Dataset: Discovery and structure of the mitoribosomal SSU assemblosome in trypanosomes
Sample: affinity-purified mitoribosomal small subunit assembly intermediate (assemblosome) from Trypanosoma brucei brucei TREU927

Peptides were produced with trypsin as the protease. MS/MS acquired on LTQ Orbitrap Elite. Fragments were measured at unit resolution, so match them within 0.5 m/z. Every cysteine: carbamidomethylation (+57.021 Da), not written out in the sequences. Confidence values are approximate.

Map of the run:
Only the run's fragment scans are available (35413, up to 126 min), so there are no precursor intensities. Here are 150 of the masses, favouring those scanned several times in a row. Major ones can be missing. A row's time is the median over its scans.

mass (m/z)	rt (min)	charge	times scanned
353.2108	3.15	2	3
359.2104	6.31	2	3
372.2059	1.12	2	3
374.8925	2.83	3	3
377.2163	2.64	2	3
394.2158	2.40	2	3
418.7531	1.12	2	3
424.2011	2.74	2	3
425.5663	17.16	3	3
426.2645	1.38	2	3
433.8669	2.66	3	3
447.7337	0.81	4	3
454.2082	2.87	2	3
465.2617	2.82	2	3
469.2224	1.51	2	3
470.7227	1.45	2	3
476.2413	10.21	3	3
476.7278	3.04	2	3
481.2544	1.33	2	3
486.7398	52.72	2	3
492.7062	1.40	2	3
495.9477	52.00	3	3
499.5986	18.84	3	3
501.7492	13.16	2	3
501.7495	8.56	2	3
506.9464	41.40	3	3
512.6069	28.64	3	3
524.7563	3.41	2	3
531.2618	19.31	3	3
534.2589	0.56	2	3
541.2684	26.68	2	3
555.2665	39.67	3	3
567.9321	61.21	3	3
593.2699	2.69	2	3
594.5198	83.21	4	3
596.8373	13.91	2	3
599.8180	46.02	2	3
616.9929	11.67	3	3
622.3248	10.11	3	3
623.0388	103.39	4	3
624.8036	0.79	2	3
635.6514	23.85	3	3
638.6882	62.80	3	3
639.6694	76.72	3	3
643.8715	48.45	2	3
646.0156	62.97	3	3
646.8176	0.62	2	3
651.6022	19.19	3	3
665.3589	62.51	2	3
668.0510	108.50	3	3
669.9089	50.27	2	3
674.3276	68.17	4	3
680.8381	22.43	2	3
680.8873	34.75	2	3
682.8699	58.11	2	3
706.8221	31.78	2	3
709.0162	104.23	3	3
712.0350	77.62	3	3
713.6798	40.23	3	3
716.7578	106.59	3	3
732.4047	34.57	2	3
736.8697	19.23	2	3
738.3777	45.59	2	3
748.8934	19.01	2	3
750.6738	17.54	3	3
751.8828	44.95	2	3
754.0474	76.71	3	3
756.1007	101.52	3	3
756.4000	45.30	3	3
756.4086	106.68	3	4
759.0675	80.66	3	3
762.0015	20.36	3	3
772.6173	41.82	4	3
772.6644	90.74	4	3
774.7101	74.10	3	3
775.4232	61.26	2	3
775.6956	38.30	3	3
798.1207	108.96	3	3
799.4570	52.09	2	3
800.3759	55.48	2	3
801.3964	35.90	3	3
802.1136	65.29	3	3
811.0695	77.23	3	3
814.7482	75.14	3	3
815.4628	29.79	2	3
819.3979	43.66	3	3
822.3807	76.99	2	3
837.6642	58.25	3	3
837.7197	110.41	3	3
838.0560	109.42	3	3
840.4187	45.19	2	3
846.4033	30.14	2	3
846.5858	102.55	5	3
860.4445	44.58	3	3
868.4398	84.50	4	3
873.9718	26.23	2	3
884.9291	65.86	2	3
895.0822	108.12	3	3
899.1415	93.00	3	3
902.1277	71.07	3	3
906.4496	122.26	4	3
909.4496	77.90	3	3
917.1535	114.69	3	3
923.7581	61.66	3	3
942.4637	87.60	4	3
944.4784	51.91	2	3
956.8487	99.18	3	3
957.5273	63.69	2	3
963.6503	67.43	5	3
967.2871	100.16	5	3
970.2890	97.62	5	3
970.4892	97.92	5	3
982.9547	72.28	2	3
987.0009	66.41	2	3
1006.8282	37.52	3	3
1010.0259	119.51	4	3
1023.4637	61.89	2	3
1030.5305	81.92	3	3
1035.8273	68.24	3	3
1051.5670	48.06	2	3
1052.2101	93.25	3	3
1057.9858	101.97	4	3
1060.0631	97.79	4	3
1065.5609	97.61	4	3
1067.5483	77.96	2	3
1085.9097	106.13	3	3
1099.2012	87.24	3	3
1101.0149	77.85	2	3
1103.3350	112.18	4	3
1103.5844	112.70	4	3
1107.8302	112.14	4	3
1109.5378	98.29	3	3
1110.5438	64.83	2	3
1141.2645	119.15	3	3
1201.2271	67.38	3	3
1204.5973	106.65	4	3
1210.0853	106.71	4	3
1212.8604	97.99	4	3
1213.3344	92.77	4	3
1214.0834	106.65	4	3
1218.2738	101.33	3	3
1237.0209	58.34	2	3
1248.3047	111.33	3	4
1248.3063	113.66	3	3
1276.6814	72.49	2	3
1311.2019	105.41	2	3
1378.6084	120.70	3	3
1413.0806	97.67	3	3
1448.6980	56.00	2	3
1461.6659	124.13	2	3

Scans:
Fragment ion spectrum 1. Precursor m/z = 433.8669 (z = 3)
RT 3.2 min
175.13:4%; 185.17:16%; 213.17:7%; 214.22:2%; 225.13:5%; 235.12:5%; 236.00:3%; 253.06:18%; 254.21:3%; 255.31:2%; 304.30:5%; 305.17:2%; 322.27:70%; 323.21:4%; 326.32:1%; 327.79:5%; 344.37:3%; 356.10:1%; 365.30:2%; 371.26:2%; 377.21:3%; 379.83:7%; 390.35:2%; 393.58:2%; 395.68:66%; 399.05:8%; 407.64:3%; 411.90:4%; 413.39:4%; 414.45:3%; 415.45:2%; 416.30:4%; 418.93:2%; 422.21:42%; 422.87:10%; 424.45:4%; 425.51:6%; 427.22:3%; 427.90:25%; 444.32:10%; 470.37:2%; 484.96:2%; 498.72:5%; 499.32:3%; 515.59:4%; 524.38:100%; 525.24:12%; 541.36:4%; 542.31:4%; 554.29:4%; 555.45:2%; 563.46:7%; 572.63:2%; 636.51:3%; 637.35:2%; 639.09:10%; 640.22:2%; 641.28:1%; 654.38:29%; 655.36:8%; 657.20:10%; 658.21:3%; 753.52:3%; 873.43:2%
Fragment annotation:
| m/z | ion |
|---|---|
| 175.13 | y1 +R |
| 444.32 | y3 +LR |
| 322.27 | y5++ +AQ |
| 379.83 | y6++ +D |
| 524.38 | y8++ +CE |
| 395.68 | y9+++ +H |
| 253.06 | b2 +DH |
| 542.31 | b4 +CE |
| 657.20 | b5 +D |
| 563.46 | b9++ |
| 235.12 | b2-H2O |
| 639.09 | b5-H2O |
| 225.13 | a2 |
| 427.90 | precursor-H2O+++ |
| 640.22 | b5-H2O isotope |
| 658.21 | b5 isotope |
Peptide call: DHCEDAQLRR
Conf.: 99%

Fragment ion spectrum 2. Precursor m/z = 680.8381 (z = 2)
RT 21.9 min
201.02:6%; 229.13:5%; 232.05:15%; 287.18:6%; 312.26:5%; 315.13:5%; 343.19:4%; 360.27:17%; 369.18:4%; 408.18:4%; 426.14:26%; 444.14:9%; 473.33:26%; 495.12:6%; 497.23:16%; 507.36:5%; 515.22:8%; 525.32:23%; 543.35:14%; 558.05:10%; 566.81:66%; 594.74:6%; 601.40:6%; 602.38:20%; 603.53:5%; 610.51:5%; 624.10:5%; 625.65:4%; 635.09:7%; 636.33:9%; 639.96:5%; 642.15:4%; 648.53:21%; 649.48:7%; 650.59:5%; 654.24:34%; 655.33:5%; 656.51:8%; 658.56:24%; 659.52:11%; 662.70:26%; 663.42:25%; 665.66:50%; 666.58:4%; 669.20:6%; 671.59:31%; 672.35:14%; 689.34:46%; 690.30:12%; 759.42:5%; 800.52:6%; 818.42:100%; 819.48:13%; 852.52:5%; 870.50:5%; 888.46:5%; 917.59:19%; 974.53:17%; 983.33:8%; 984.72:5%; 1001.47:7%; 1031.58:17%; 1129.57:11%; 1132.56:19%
Fragment annotation:
| m/z | ion |
|---|---|
| 232.05 | y2 +GR |
| 360.27 | y3 +Q |
| 473.33 | y4 +L |
| 602.38 | y5 +E |
| 689.34 | y6 +S |
| 818.42 | y7 +E |
| 917.59 | y8 +V |
| 974.53 | y9 +G |
| 1031.58 | y10 +G |
| 1132.56 | y11 +T |
| 566.81 | y11++ |
| 229.13 | b2 +EV |
| 444.14 | b5 +TGG |
| 543.35 | b6 +V |
| 759.42 | b8 +ES |
| 888.46 | b9 +E |
| 1001.47 | b10 +L |
| 1129.57 | b11 +Q |
| 343.19 | y3-NH3 |
| 800.52 | y7-H2O |
| 558.05 | y11-H2O++ |
| 312.26 | b3-H2O |
| 369.18 | b4-H2O |
| 426.14 | b5-H2O |
| 525.32 | b6-H2O |
| 870.50 | b9-H2O |
| 671.59 | precursor-H2O++ |
| 603.53 | y5 isotope |
| 690.30 | y6 isotope |
| 819.48 | y7 isotope |
Peptide call: EVTGGVESELQGR
Conf.: 99%

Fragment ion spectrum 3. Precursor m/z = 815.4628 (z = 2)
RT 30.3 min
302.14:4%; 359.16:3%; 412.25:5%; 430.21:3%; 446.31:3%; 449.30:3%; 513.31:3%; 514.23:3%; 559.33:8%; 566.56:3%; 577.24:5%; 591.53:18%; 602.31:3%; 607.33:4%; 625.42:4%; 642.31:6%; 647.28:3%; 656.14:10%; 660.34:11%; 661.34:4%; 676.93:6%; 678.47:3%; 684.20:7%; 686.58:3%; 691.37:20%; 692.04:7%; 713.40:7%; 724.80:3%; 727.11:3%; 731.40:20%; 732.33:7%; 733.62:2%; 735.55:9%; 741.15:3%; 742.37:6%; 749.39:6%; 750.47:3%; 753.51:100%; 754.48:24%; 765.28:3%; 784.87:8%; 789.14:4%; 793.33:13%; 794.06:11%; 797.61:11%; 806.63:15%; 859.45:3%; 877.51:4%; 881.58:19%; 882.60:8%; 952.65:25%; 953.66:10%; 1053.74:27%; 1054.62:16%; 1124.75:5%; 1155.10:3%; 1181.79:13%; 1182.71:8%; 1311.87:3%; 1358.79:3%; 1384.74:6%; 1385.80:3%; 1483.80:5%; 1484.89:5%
Fragment annotation:
| m/z | ion |
|---|---|
| 359.16 | y3 +LVK |
| 446.31 | y4 +S |
| 753.51 | y7 +PPL |
| 881.58 | y8 +K |
| 952.65 | y9 +A |
| 1053.74 | y10 +T |
| 1124.75 | y11 +A |
| 1181.79 | y12 +G |
| 591.53 | y12++ |
| 656.14 | y13++ +E |
| 691.37 | y14++ +A |
| 449.30 | b4 |
| 577.24 | b6 +GA |
| 678.47 | b7 +T |
| 749.39 | b8 +A |
| 877.51 | b9 +K |
| 1384.74 | b14 |
| 1483.80 | b15 +V |
| 735.55 | y7-H2O |
| 302.14 | b3-H2O |
| 660.34 | b7-H2O |
| 731.40 | b8-H2O |
| 859.45 | b9-H2O |
| 806.63 | precursor-H2O++ |
| 732.33 | b8-H2O isotope |
| 750.47 | b8 isotope |
| 754.48 | y7 isotope |
| 882.60 | y8 isotope |
| 953.66 | y9 isotope |
| 1054.62 | y10 isotope |
| 1182.71 | y12 isotope |
| 1385.80 | b14 isotope |
| 1484.89 | b15 isotope |
Peptide call: FTAEGATAKPPLSLVK
Conf.: 99%

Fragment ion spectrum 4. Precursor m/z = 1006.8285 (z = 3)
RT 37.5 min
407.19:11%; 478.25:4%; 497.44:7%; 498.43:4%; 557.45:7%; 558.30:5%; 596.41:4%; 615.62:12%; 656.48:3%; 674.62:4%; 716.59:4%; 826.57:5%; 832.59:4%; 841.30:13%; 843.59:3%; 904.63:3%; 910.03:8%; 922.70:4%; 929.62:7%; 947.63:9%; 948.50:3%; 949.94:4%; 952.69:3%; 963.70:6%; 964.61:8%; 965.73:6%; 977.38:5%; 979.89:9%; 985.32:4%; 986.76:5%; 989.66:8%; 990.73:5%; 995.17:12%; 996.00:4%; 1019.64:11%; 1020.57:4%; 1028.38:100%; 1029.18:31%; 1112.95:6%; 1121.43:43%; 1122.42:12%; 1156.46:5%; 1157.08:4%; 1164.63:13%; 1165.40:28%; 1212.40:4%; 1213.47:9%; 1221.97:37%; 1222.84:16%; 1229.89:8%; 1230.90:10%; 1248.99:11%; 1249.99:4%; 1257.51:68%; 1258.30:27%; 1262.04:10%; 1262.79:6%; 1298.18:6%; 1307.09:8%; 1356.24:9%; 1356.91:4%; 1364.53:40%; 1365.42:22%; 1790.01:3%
Fragment annotation:
| m/z | ion |
|---|---|
| 497.44 | y4 |
| 596.41 | y5 +V |
| 1229.89 | y11 |
| 841.30 | y14++ +WQH |
| 922.70 | y15++ +Y |
| 979.89 | y16++ +N |
| 1028.38 | y17++ +P |
| 1121.43 | y18++ +W |
| 1164.63 | y19++ +S |
| 1221.97 | y20++ +N |
| 1257.51 | y21++ +A |
| 1307.09 | y22++ +V |
| 1364.53 | y23++ +D |
| 910.03 | y23+++ |
| 952.69 | y24+++ +Q |
| 407.19 | b3 +YQD |
| 964.61 | b8 |
| 1262.04 | b21++ |
| 929.62 | y8-NH3 |
| 478.25 | a4 |
| 615.62 | y15+++ or y11++ |
| 965.73 | b8 isotope |
Peptide call: YQDVANSWPNYWQHPSVNHVVPKPR
Conf.: 99%

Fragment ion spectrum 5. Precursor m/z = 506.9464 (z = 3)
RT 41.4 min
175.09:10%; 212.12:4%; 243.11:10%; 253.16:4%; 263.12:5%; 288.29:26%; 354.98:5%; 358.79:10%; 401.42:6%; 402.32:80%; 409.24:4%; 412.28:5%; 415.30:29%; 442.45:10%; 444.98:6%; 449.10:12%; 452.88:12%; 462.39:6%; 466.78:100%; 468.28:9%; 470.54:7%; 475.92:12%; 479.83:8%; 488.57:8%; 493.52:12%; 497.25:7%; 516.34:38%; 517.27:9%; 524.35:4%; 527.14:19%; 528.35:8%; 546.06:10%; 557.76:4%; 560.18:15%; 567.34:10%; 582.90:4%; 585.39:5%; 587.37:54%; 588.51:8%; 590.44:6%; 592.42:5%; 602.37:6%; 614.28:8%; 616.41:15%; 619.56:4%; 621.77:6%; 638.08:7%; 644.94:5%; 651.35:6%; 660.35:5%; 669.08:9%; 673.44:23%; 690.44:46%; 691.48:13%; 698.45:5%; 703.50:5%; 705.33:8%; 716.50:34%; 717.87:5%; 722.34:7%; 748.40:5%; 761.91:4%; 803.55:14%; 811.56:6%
Fragment annotation:
| m/z | ion |
|---|---|
| 175.09 | y1 +R |
| 288.29 | y2 +L |
| 401.42 | y3 +I |
| 516.34 | y4 +D |
| 587.37 | y5 +A |
| 716.50 | y6 +E |
| 358.79 | y6++ |
| 415.30 | y7++ +L |
| 690.44 | b6 |
| 803.55 | b7 +L |
| 402.32 | b7++ |
| 466.78 | b8++ +E |
| 560.18 | b10++ +AD |
| 698.45 | y6-H2O |
| 811.56 | y7-H2O |
| 493.52 | b9-H2O++ |
| 616.41 | b11++ or y11-H2O++ |
| 517.27 | y4 isotope |
| 588.51 | y5 isotope |
| 691.48 | b6 isotope |
Peptide call: RIADAYLEADILR
Conf.: 99%

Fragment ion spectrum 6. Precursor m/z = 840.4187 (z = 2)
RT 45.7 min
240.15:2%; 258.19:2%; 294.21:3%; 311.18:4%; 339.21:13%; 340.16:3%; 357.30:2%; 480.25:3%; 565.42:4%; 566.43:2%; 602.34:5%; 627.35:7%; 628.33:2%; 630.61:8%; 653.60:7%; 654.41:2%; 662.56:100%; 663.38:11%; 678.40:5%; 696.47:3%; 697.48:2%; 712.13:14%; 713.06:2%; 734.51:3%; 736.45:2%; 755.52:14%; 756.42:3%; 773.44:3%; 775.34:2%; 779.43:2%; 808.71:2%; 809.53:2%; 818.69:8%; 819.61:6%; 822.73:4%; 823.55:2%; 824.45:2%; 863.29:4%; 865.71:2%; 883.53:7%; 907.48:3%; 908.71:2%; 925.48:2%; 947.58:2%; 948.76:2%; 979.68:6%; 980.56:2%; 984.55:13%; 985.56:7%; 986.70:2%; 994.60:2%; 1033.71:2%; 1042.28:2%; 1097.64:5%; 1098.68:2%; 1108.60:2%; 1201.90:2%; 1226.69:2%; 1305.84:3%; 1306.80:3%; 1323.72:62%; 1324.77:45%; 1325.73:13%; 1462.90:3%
Fragment annotation:
| m/z | ion |
|---|---|
| 480.25 | y4 |
| 627.35 | y5 +M(ox) |
| 755.52 | y6 +Q |
| 883.53 | y7 +Q |
| 984.55 | y8 +T |
| 1097.64 | y9 +L |
| 1226.69 | y10 +E |
| 1323.72 | y11 +P |
| 662.56 | y11++ |
| 712.13 | y12++ +V |
| 357.30 | b4 |
| 696.47 | b7 +PEL |
| 1462.90 | b13 |
| 1305.84 | y11-H2O |
| 339.21 | b4-H2O |
| 565.42 | b6-H2O |
| 678.40 | b7-H2O |
| 628.33 | y5 isotope |
| 756.42 | y6 isotope |
| 985.56 | y8 isotope |
| 1098.68 | y9 isotope |
| 1306.80 | y11-H2O isotope |
| 1324.77 | y11 isotope |
Peptide call: GLSVPELTQQM(ox)FDAK
Conf.: 99%

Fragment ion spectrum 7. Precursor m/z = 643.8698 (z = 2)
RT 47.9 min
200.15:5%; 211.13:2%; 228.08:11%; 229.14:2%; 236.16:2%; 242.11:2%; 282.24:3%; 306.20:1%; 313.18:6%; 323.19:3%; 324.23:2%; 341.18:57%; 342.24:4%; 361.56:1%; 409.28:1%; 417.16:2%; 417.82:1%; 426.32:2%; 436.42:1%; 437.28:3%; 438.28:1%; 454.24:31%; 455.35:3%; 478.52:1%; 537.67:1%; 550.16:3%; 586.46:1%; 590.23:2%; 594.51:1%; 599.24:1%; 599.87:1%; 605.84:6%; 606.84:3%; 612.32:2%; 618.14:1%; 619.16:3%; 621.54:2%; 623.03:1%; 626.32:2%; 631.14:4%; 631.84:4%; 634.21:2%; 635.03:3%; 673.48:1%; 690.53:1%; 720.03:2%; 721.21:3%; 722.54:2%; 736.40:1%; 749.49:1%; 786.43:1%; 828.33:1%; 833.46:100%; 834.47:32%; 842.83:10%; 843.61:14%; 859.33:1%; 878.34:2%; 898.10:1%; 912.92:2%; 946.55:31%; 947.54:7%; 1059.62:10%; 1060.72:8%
Fragment annotation:
| m/z | ion |
|---|---|
| 833.46 | y7 |
| 946.55 | y8 +L |
| 1059.62 | y9 +L |
| 228.08 | b2 +NL |
| 341.18 | b3 +L |
| 454.24 | b4 +L |
| 211.13 | b2-NH3 |
| 323.19 | b3-H2O |
| 437.28 | b4-NH3 |
| 200.15 | a2 |
| 313.18 | a3 |
| 635.03 | precursor-H2O++ |
| 455.35 | b4 isotope |
| 834.47 | y7 isotope |
| 947.54 | y8 isotope |
| 1060.72 | y9 isotope |
Peptide call: NLLLPPTYLDK
Conf.: 99%

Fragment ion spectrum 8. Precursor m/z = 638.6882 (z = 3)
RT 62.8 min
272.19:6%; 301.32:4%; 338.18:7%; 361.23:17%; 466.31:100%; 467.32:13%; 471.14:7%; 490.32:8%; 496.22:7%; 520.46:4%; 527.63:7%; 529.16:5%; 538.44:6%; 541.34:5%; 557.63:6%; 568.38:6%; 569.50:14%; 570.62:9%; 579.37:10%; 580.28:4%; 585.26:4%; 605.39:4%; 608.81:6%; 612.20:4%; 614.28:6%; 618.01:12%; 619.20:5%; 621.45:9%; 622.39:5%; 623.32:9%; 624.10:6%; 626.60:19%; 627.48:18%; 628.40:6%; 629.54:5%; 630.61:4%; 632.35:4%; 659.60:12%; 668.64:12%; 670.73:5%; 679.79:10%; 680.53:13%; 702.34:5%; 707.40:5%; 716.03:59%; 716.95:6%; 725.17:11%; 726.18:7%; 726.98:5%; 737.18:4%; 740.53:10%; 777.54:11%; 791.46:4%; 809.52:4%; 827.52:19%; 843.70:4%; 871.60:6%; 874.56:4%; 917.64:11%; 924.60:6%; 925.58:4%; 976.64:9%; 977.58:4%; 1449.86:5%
Fragment annotation:
| m/z | ion |
|---|---|
| 272.19 | y2 +PR |
| 466.31 | y4 +PP |
| 579.37 | y5 +L |
| 680.53 | y6 +T |
| 569.50 | y10++ |
| 679.79 | y12++ +GY |
| 614.28 | b6 |
| 777.54 | b7 +Y |
| 924.60 | b8 +F |
| 568.38 | b10++ +PN |
| 618.01 | b11++ +V |
| 668.64 | b12++ +T |
| 725.17 | b13++ +L |
| 659.60 | b12-H2O++ |
| 716.03 | b13-H2O++ |
| 467.32 | y4 isotope |
| 580.28 | y5 isotope |
| 925.58 | b8 isotope |
Peptide call: TTIQLGYFPNVTLPPPR
Conf.: 99%

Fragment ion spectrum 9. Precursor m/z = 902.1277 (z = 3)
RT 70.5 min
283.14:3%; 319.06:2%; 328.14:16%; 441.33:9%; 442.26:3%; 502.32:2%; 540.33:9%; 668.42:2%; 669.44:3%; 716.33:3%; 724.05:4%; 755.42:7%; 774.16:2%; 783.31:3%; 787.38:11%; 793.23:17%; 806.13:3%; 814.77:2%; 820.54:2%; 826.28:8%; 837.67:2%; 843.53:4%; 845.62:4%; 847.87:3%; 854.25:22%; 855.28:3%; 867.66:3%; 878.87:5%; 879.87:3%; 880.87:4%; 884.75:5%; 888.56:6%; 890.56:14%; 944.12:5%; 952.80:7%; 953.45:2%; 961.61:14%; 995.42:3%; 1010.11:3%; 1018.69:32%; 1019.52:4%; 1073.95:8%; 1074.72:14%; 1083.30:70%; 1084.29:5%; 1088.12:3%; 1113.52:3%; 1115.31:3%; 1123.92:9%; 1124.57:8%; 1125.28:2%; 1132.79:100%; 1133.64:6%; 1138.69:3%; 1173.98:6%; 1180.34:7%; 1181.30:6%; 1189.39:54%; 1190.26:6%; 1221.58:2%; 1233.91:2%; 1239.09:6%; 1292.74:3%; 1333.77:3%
Fragment annotation:
| m/z | ion |
|---|---|
| 1074.72 | y10 |
| 1333.77 | y12 +CV |
| 724.05 | y13++ +L |
| 854.25 | y15++ +PY |
| 961.61 | y17++ +QS |
| 1018.69 | y18++ +N |
| 1083.30 | y19++ +E |
| 1132.79 | y20++ +V |
| 1189.39 | y21++ +L |
| 793.23 | y21+++ |
| 328.14 | b3 +DLV |
| 441.33 | b4 +L |
| 540.33 | b5 +V |
| 669.44 | b6 +E |
| 1073.95 | y19-H2O++ |
| 787.38 | y21-H2O+++ |
| 1123.92 | y20-H2O++ or y20-NH3++ |
| 442.26 | b4 isotope |
Peptide call: DLVLVENQSPYLCVSSFHLAIDGK
Conf.: 99%

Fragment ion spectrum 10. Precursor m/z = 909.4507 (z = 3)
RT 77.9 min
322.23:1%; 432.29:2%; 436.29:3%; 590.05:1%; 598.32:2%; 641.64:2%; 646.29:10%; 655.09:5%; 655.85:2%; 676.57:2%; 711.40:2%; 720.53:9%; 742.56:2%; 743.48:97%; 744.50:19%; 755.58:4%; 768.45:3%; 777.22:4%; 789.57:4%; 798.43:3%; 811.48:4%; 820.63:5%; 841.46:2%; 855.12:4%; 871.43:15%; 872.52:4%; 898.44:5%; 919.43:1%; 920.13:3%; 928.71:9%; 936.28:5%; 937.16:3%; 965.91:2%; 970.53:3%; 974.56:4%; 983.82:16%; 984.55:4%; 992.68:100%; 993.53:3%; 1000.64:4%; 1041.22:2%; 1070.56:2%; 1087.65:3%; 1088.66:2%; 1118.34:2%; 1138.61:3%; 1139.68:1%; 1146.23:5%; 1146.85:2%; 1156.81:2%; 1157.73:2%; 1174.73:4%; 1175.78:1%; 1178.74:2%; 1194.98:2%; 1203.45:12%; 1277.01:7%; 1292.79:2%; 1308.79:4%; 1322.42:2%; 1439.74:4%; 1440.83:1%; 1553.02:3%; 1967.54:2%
Fragment annotation:
| m/z | ion |
|---|---|
| 322.23 | y2 +FR |
| 436.29 | y3 +N |
| 646.29 | y5 +PL |
| 743.48 | y6 +P |
| 871.43 | y7 +Q |
| 1000.64 | y8 +E |
| 1087.65 | y9 +S |
| 1174.73 | y10 +S |
| 598.32 | b11++ |
| 1308.79 | b12 +L |
| 655.09 | b12++ |
| 1439.74 | b13 +M |
| 720.53 | b13++ |
| 1553.02 | b14 +L |
| 777.22 | b14++ |
| 820.63 | b15++ +S |
| 928.71 | b17++ +SE |
| 992.68 | b18++ +Q |
| 1146.23 | b21++ +PPL |
| 1203.45 | b22++ +N |
| 1277.01 | b23++ +F |
| 1157.73 | y10-NH3 |
| 711.40 | b13-H2O++ |
| 811.48 | b15-H2O++ |
| 855.12 | b16-H2O++ |
| 983.82 | b18-H2O++ |
| 744.50 | y6 isotope |
| 872.52 | y7 isotope |
| 1088.66 | y9 isotope |
| 1175.78 | y10 isotope |
| 1440.83 | b13 isotope |
Peptide call: QLGMDHALEEALMLSSEQPPLNFR
Conf.: 99%

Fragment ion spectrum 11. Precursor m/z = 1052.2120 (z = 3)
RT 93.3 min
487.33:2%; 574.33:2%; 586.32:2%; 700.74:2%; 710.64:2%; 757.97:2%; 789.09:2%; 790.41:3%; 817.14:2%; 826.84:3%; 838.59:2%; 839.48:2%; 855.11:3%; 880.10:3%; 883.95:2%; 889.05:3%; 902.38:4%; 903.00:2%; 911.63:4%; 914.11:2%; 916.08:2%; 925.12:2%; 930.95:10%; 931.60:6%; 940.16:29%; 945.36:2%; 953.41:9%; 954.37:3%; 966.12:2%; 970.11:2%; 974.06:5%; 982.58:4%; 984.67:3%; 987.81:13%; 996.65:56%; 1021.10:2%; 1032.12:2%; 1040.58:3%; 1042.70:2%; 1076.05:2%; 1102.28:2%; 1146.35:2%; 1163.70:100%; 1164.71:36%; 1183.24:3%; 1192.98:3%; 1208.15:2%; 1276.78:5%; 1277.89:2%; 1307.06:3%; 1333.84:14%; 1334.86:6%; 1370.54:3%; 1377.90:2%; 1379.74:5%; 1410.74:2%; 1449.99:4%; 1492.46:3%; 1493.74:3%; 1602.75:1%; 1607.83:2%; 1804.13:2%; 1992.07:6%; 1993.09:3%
Fragment annotation:
| m/z | ion |
|---|---|
| 487.33 | y4 |
| 574.33 | y5 +S |
| 790.41 | y7 +TD |
| 1163.70 | y10 +PIY |
| 1276.78 | y11 +I |
| 1333.84 | y12 +G |
| 945.36 | y17++ |
| 1379.74 | b13 |
| 1607.83 | b15 +LD |
| 855.11 | b16++ +T |
| 911.63 | b17++ +L |
| 940.16 | b18++ +G |
| 1992.07 | b19 +I |
| 996.65 | b19++ |
| 1183.24 | b22++ +PIY |
| 930.95 | b18-H2O++ |
| 987.81 | b19-H2O++ |
| 953.41 | b9 or y8 |
| 1164.71 | y10 isotope |
| 1277.89 | y11 isotope |
| 1993.09 | b19 isotope |
Peptide call: DAENLAAMHAELILDTLGIPIYTDSALQR
Conf.: 99%

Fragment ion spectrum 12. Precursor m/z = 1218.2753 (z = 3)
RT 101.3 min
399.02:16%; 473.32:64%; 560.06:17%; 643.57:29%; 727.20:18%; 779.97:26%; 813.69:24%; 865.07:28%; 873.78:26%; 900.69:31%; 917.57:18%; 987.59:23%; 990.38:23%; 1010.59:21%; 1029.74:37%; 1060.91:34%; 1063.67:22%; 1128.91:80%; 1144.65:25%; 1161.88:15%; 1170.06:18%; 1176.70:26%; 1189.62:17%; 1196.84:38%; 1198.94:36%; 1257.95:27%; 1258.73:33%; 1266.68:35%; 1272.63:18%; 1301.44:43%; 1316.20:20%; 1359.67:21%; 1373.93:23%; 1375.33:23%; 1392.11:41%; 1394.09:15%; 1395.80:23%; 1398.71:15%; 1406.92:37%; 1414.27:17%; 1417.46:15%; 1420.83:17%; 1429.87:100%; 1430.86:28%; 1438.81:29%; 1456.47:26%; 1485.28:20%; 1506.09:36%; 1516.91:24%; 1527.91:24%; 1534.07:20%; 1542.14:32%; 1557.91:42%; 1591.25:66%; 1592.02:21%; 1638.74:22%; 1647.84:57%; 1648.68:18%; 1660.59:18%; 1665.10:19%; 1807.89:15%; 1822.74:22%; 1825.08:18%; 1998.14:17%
Fragment annotation:
| m/z | ion |
|---|---|
| 643.57 | y6 |
| 813.69 | y8 +GL |
| 900.69 | y9 +S |
| 1029.74 | y10 +E |
| 1128.91 | y11 +V |
| 1257.95 | y12 +E |
| 1429.87 | y14 +N(deam)G |
| 1557.91 | y15 +Q |
| 1060.91 | y20++ |
| 1392.11 | y26++ |
| 1534.07 | b14 |
| 1665.10 | b15 +M |
| 1825.08 | b16 +C |
| 1198.94 | b22++ |
| 1420.83 | b26++ |
| 1506.09 | b28++ +GL |
| 1196.84 | b11-H2O |
| 1189.62 | b22-H2O++ |
| 1638.74 | b31-H2O++ |
| 473.32 | b4 or y4 |
| 1591.25 | y30++ or b30++ |
| 1430.86 | y14 isotope |
Peptide call: IVPYVLSVDDLTSMMCTAVQN(deam)GEVESGLAVLQGR
Conf.: 85%

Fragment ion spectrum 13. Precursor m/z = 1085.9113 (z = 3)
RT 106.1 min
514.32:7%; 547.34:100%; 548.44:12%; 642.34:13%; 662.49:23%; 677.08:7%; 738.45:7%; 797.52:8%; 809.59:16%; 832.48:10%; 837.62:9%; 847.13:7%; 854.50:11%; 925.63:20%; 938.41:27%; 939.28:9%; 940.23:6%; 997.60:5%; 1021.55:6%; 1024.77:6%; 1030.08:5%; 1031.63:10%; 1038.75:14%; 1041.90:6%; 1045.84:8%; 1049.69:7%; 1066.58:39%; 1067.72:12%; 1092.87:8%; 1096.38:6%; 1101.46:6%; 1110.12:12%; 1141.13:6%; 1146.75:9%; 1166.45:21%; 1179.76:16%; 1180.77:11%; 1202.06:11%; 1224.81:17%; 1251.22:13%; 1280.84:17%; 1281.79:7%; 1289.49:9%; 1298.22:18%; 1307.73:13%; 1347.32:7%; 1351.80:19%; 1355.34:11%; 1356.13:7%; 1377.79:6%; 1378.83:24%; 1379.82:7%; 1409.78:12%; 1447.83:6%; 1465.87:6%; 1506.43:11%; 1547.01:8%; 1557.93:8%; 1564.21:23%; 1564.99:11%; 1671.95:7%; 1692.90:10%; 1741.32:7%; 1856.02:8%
Fragment annotation:
| m/z | ion |
|---|---|
| 547.34 | y5 |
| 662.49 | y6 +D |
| 809.59 | y7 +F |
| 1066.58 | y9 +QE |
| 1179.76 | y10 +I |
| 1307.73 | y11 +Q |
| 1378.83 | y12 +A |
| 1692.90 | y15 +SNI |
| 847.13 | y15++ |
| 1045.84 | y19++ |
| 1166.45 | y21++ +LQ |
| 1202.06 | y22++ +A |
| 1251.22 | y23++ +V |
| 642.34 | b6 |
| 854.50 | b8 +IV |
| 925.63 | b9 +A |
| 1038.75 | b10 +L |
| 1280.84 | b12 +QN |
| 1351.80 | b13 +A |
| 1355.34 | b25++ |
| 738.45 | b7-NH3 |
| 837.62 | b8-NH3 |
| 1447.83 | b14-NH3 |
| 1547.01 | b15-NH3 |
| 548.44 | y5 isotope |
| 1067.72 | y9 isotope |
| 1180.77 | y10 isotope |
| 1281.79 | b12 isotope |
| 1379.82 | y12 isotope |
Peptide call: VALDENIVALQNALVSNIAQIQEFDPGFAR
Conf.: 90%

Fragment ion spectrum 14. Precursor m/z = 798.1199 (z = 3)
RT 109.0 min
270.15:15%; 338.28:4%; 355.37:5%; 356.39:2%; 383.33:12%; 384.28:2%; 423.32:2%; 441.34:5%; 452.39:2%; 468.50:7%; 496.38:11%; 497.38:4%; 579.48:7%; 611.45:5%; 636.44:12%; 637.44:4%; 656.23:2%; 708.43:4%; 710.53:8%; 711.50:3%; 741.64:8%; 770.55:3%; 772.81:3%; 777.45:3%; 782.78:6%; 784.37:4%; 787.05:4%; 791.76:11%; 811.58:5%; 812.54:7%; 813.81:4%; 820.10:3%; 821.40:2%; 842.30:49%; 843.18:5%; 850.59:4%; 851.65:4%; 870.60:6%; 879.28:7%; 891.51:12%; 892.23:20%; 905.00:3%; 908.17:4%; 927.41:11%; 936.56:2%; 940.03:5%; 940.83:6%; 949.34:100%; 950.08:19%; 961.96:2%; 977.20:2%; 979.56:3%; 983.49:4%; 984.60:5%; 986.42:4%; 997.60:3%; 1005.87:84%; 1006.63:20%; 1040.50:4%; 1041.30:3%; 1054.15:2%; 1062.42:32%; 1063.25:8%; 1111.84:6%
Fragment annotation:
| m/z | ion |
|---|---|
| 423.32 | y3 +FTR |
| 579.48 | y5 +GV |
| 636.44 | y6 +G |
| 850.59 | y8 +TL |
| 791.76 | y15++ |
| 842.30 | y16++ +T |
| 891.51 | y17++ +V |
| 949.34 | y18++ +D |
| 1005.87 | y19++ +L |
| 1062.42 | y20++ +L |
| 1111.84 | y21++ +V |
| 270.15 | b3 +GLV |
| 383.33 | b4 +L |
| 496.38 | b5 +L |
| 710.53 | b7 +DV |
| 811.58 | b8 +T |
| 384.28 | b4 isotope |
| 497.38 | b5 isotope |
| 637.44 | y6 isotope |
| 711.50 | b7 isotope |
Peptide call: GLVLLDVTPLSLGIETLGGVFTR with a sodium ion in place of a proton (+21.982 Da); the site is not settled
Conf.: 90%

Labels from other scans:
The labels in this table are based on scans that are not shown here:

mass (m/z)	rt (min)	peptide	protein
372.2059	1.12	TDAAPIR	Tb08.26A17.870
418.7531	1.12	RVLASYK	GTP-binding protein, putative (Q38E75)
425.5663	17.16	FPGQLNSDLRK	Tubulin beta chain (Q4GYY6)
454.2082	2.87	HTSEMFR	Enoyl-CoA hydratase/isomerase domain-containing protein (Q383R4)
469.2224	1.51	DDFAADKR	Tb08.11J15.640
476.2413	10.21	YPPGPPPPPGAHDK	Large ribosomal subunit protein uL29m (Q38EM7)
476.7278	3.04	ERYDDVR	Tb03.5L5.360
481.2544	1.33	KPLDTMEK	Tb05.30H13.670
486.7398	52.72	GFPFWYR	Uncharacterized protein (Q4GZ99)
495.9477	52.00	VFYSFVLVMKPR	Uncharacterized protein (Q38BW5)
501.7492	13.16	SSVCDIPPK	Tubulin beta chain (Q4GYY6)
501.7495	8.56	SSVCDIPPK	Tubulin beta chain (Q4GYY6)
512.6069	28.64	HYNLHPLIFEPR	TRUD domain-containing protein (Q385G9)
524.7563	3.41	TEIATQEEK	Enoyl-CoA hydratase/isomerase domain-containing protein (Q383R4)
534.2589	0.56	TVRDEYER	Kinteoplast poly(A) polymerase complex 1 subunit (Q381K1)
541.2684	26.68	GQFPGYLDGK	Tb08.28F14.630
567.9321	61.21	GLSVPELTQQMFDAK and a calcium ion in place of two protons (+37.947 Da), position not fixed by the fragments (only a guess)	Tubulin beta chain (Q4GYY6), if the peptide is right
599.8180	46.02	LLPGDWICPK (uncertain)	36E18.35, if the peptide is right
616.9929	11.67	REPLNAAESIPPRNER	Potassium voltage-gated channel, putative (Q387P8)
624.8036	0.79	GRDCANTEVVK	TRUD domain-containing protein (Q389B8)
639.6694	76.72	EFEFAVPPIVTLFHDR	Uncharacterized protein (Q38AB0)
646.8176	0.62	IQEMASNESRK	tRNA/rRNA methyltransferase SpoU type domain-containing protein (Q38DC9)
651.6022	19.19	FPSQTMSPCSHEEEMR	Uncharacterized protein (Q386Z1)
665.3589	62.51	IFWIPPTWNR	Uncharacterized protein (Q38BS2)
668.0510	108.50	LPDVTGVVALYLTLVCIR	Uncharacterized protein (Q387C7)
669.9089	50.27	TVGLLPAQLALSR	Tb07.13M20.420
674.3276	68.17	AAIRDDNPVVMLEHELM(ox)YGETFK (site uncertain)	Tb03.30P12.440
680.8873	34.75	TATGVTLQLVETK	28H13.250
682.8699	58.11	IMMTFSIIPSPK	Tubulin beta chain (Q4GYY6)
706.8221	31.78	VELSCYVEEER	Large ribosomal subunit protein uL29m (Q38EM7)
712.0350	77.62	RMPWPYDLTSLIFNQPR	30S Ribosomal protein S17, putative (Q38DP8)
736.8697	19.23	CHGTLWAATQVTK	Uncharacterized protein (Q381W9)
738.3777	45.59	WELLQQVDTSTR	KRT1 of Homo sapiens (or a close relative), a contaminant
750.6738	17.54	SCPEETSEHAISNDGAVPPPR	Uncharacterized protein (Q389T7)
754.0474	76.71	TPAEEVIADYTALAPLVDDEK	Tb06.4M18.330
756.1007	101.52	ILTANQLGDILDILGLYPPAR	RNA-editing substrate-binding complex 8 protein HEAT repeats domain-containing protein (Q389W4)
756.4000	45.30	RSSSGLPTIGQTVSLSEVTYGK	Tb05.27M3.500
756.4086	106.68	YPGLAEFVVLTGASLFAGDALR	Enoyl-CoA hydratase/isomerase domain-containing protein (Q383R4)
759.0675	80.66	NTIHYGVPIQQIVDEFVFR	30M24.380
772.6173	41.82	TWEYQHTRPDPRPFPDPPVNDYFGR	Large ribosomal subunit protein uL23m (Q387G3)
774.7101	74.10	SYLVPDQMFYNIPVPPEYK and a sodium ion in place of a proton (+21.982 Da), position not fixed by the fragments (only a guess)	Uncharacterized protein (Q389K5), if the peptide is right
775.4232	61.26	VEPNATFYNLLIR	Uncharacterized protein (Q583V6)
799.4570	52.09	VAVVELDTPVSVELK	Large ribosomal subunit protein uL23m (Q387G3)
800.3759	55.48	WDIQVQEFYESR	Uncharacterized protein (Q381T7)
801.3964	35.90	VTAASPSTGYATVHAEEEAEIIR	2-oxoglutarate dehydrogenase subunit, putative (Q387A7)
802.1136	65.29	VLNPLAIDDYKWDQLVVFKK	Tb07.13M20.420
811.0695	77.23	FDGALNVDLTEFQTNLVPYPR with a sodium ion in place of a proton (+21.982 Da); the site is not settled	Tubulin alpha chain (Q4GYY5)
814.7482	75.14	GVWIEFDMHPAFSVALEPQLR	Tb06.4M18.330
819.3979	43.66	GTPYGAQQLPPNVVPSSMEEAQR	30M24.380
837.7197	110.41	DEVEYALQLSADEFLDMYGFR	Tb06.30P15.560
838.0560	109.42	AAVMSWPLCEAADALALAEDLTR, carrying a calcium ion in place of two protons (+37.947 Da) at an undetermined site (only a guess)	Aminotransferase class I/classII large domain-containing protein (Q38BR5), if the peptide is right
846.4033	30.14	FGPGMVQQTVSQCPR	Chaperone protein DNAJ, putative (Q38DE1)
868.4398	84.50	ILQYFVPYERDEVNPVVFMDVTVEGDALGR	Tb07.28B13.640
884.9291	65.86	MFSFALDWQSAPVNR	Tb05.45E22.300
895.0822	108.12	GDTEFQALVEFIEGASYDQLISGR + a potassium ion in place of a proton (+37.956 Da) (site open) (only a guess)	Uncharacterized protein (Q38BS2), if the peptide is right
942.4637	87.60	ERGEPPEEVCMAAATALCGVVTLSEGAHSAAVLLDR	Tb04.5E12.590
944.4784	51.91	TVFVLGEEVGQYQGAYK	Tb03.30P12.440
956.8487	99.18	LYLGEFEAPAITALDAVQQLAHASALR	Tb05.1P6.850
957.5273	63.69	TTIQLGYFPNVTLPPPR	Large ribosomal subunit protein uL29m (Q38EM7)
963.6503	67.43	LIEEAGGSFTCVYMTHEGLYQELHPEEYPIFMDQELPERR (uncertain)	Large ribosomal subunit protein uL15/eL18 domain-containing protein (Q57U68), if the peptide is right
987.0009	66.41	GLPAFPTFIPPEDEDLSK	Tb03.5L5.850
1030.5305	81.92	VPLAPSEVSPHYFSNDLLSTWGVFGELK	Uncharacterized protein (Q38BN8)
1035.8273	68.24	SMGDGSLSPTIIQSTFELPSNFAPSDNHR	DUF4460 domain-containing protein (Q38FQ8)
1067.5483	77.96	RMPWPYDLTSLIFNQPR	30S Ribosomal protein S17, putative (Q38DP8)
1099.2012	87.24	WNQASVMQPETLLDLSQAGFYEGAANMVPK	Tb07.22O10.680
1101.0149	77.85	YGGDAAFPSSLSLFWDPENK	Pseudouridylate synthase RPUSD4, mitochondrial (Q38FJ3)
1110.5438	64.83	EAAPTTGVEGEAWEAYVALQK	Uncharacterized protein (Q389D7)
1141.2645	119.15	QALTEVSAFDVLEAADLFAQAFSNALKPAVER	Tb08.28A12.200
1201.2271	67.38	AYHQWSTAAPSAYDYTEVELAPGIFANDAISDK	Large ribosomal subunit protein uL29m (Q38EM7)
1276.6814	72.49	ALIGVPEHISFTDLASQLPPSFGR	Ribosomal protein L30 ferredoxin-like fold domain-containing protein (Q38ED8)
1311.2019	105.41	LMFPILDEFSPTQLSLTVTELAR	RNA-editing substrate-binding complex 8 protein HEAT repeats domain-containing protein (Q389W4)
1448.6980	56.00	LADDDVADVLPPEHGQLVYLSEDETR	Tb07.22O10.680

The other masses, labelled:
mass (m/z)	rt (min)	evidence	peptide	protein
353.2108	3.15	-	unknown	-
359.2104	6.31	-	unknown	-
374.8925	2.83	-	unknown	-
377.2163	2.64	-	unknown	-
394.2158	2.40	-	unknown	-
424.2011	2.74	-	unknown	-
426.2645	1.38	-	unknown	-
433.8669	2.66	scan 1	DHCEDAQLRR	Uncharacterized protein (Q38A53)
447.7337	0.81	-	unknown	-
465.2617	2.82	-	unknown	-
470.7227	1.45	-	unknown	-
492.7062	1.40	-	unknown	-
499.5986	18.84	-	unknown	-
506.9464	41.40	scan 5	RIADAYLEADILR	28H13.250
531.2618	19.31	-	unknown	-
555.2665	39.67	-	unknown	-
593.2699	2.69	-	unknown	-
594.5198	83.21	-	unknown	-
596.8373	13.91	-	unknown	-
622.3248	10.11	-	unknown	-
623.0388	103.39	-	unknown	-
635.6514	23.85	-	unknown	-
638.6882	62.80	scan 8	TTIQLGYFPNVTLPPPR	Large ribosomal subunit protein uL29m (Q38EM7)
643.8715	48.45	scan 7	NLLLPPTYLDK	Tb06.26G9.580
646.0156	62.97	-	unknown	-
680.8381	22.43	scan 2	EVTGGVESELQGR	Uncharacterized protein (Q38FG8)
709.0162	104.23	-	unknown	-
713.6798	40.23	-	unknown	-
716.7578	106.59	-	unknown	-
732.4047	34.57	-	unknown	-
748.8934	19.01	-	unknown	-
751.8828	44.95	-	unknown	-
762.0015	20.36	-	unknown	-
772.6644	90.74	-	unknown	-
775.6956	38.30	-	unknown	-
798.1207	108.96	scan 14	GLVLLDVTPLSLGIETLGGVFTR and a sodium ion in place of a proton (+21.982 Da), position not fixed by the fragments	Tb06.4F7.750
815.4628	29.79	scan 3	FTAEGATAKPPLSLVK	Tb06.4M18.330
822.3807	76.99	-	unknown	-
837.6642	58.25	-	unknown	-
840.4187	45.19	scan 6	GLSVPELTQQM(ox)FDAK	Tubulin beta chain (Q4GYY6)
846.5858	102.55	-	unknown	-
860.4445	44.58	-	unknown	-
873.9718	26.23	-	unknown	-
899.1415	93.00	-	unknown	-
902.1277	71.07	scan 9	DLVLVENQSPYLCVSSFHLAIDGK	Tb03.48O8.680
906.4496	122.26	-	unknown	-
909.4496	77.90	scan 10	QLGMDHALEEALMLSSEQPPLNFR	Uncharacterized protein (Q389D7)
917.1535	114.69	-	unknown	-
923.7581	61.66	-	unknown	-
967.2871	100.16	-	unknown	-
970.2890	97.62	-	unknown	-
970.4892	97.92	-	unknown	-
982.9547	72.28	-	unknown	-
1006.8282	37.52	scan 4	YQDVANSWPNYWQHPSVNHVVPKPR	Tb03.27F10.650
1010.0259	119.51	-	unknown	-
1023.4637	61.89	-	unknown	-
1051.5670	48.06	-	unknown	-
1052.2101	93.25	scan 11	DAENLAAMHAELILDTLGIPIYTDSALQR	REH2
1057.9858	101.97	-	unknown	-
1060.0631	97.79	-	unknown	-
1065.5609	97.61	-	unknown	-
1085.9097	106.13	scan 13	VALDENIVALQNALVSNIAQIQEFDPGFAR	Uncharacterized protein (Q4GZ80)
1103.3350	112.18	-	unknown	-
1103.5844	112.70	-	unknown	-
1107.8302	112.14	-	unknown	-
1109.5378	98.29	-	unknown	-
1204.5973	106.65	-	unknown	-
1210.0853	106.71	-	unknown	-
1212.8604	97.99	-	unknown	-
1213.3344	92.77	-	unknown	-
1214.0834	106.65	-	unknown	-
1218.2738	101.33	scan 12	IVPYVLSVDDLTSMMCTAVQN(deam)GEVESGLAVLQGR	Tb08.30K1.710
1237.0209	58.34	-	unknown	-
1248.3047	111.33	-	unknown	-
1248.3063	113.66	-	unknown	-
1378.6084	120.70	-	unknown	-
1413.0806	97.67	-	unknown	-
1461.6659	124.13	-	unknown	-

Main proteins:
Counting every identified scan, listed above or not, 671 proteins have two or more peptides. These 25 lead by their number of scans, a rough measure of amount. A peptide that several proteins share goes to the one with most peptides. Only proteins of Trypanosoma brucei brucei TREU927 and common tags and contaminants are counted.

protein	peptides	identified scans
Uncharacterized protein (Tb08.5H5.480, Q57UJ2)	104	199
Uncharacterized protein (30M24.380, Q586P5)	74	199
RNA editing associated helicase 2 (REH2, Q581T1)	100	166
Tubulin beta chain (TB927.1.2330, Q4GYY6)	35	162
Enoyl-CoA hydratase/isomerase domain-containing protein (Tb11.01.1910, Q383R4)	68	159
Uncharacterized protein (Tb07.13M20.300, Q57YB5)	70	143
Tubulin alpha chain (TB927.1.2340, Q4GYY5)	31	143
Uncharacterized protein (Tb11.47.0024, Q387C7)	60	141
RESC1/2 CYTH-like domain-containing protein (28H13.250, Q586X1)	34	141
LysM domain-containing protein (Tb05.45E22.300, Q57Z45)	52	137
Uncharacterized protein (Tb11.02.3180, Q385L8)	63	132
RESC1/2 CYTH-like domain-containing protein (Tb07.22O10.680, Q57XL7)	32	123
Uncharacterized protein (Tb10.70.7650, Q38CI0)	35	112
Large ribosomal subunit protein uL4m (Tb11.02.3810, Q385G8)	27	108
Large ribosomal subunit protein uL29m (Tb09.160.5240, Q38EM7)	36	107
Methyltransferase (Tb11.02.2710, Q385R2)	54	100
Mitochondrial SSU ribosomal protein (Tb11.02.0130, Q386Q7)	40	100
AMP-dependent synthetase/ligase domain-containing protein (Tb06.4M18.120, Q584V5)	39	100
Rhodanese domain-containing protein (Tb09.160.5050, Q38EP7)	13	95
Tetratricopeptide repeat (Tb06.4F7.470, Q585Z1)	23	94
Uncharacterized protein (Tb11.01.6620, Q381T7)	29	92
PROP1-like PPR domain-containing protein (TB927.1.2990, Q4GYS4)	53	91
pyruvate dehydrogenase (acetyl-transferring) (Tb10.389.0890, Q388X3)	28	89
Large ribosomal subunit protein uL3m (Tb03.5L5.850, Q580R4)	25	89
Uncharacterized protein (Tb09.160.3220, Q38F80)	50	88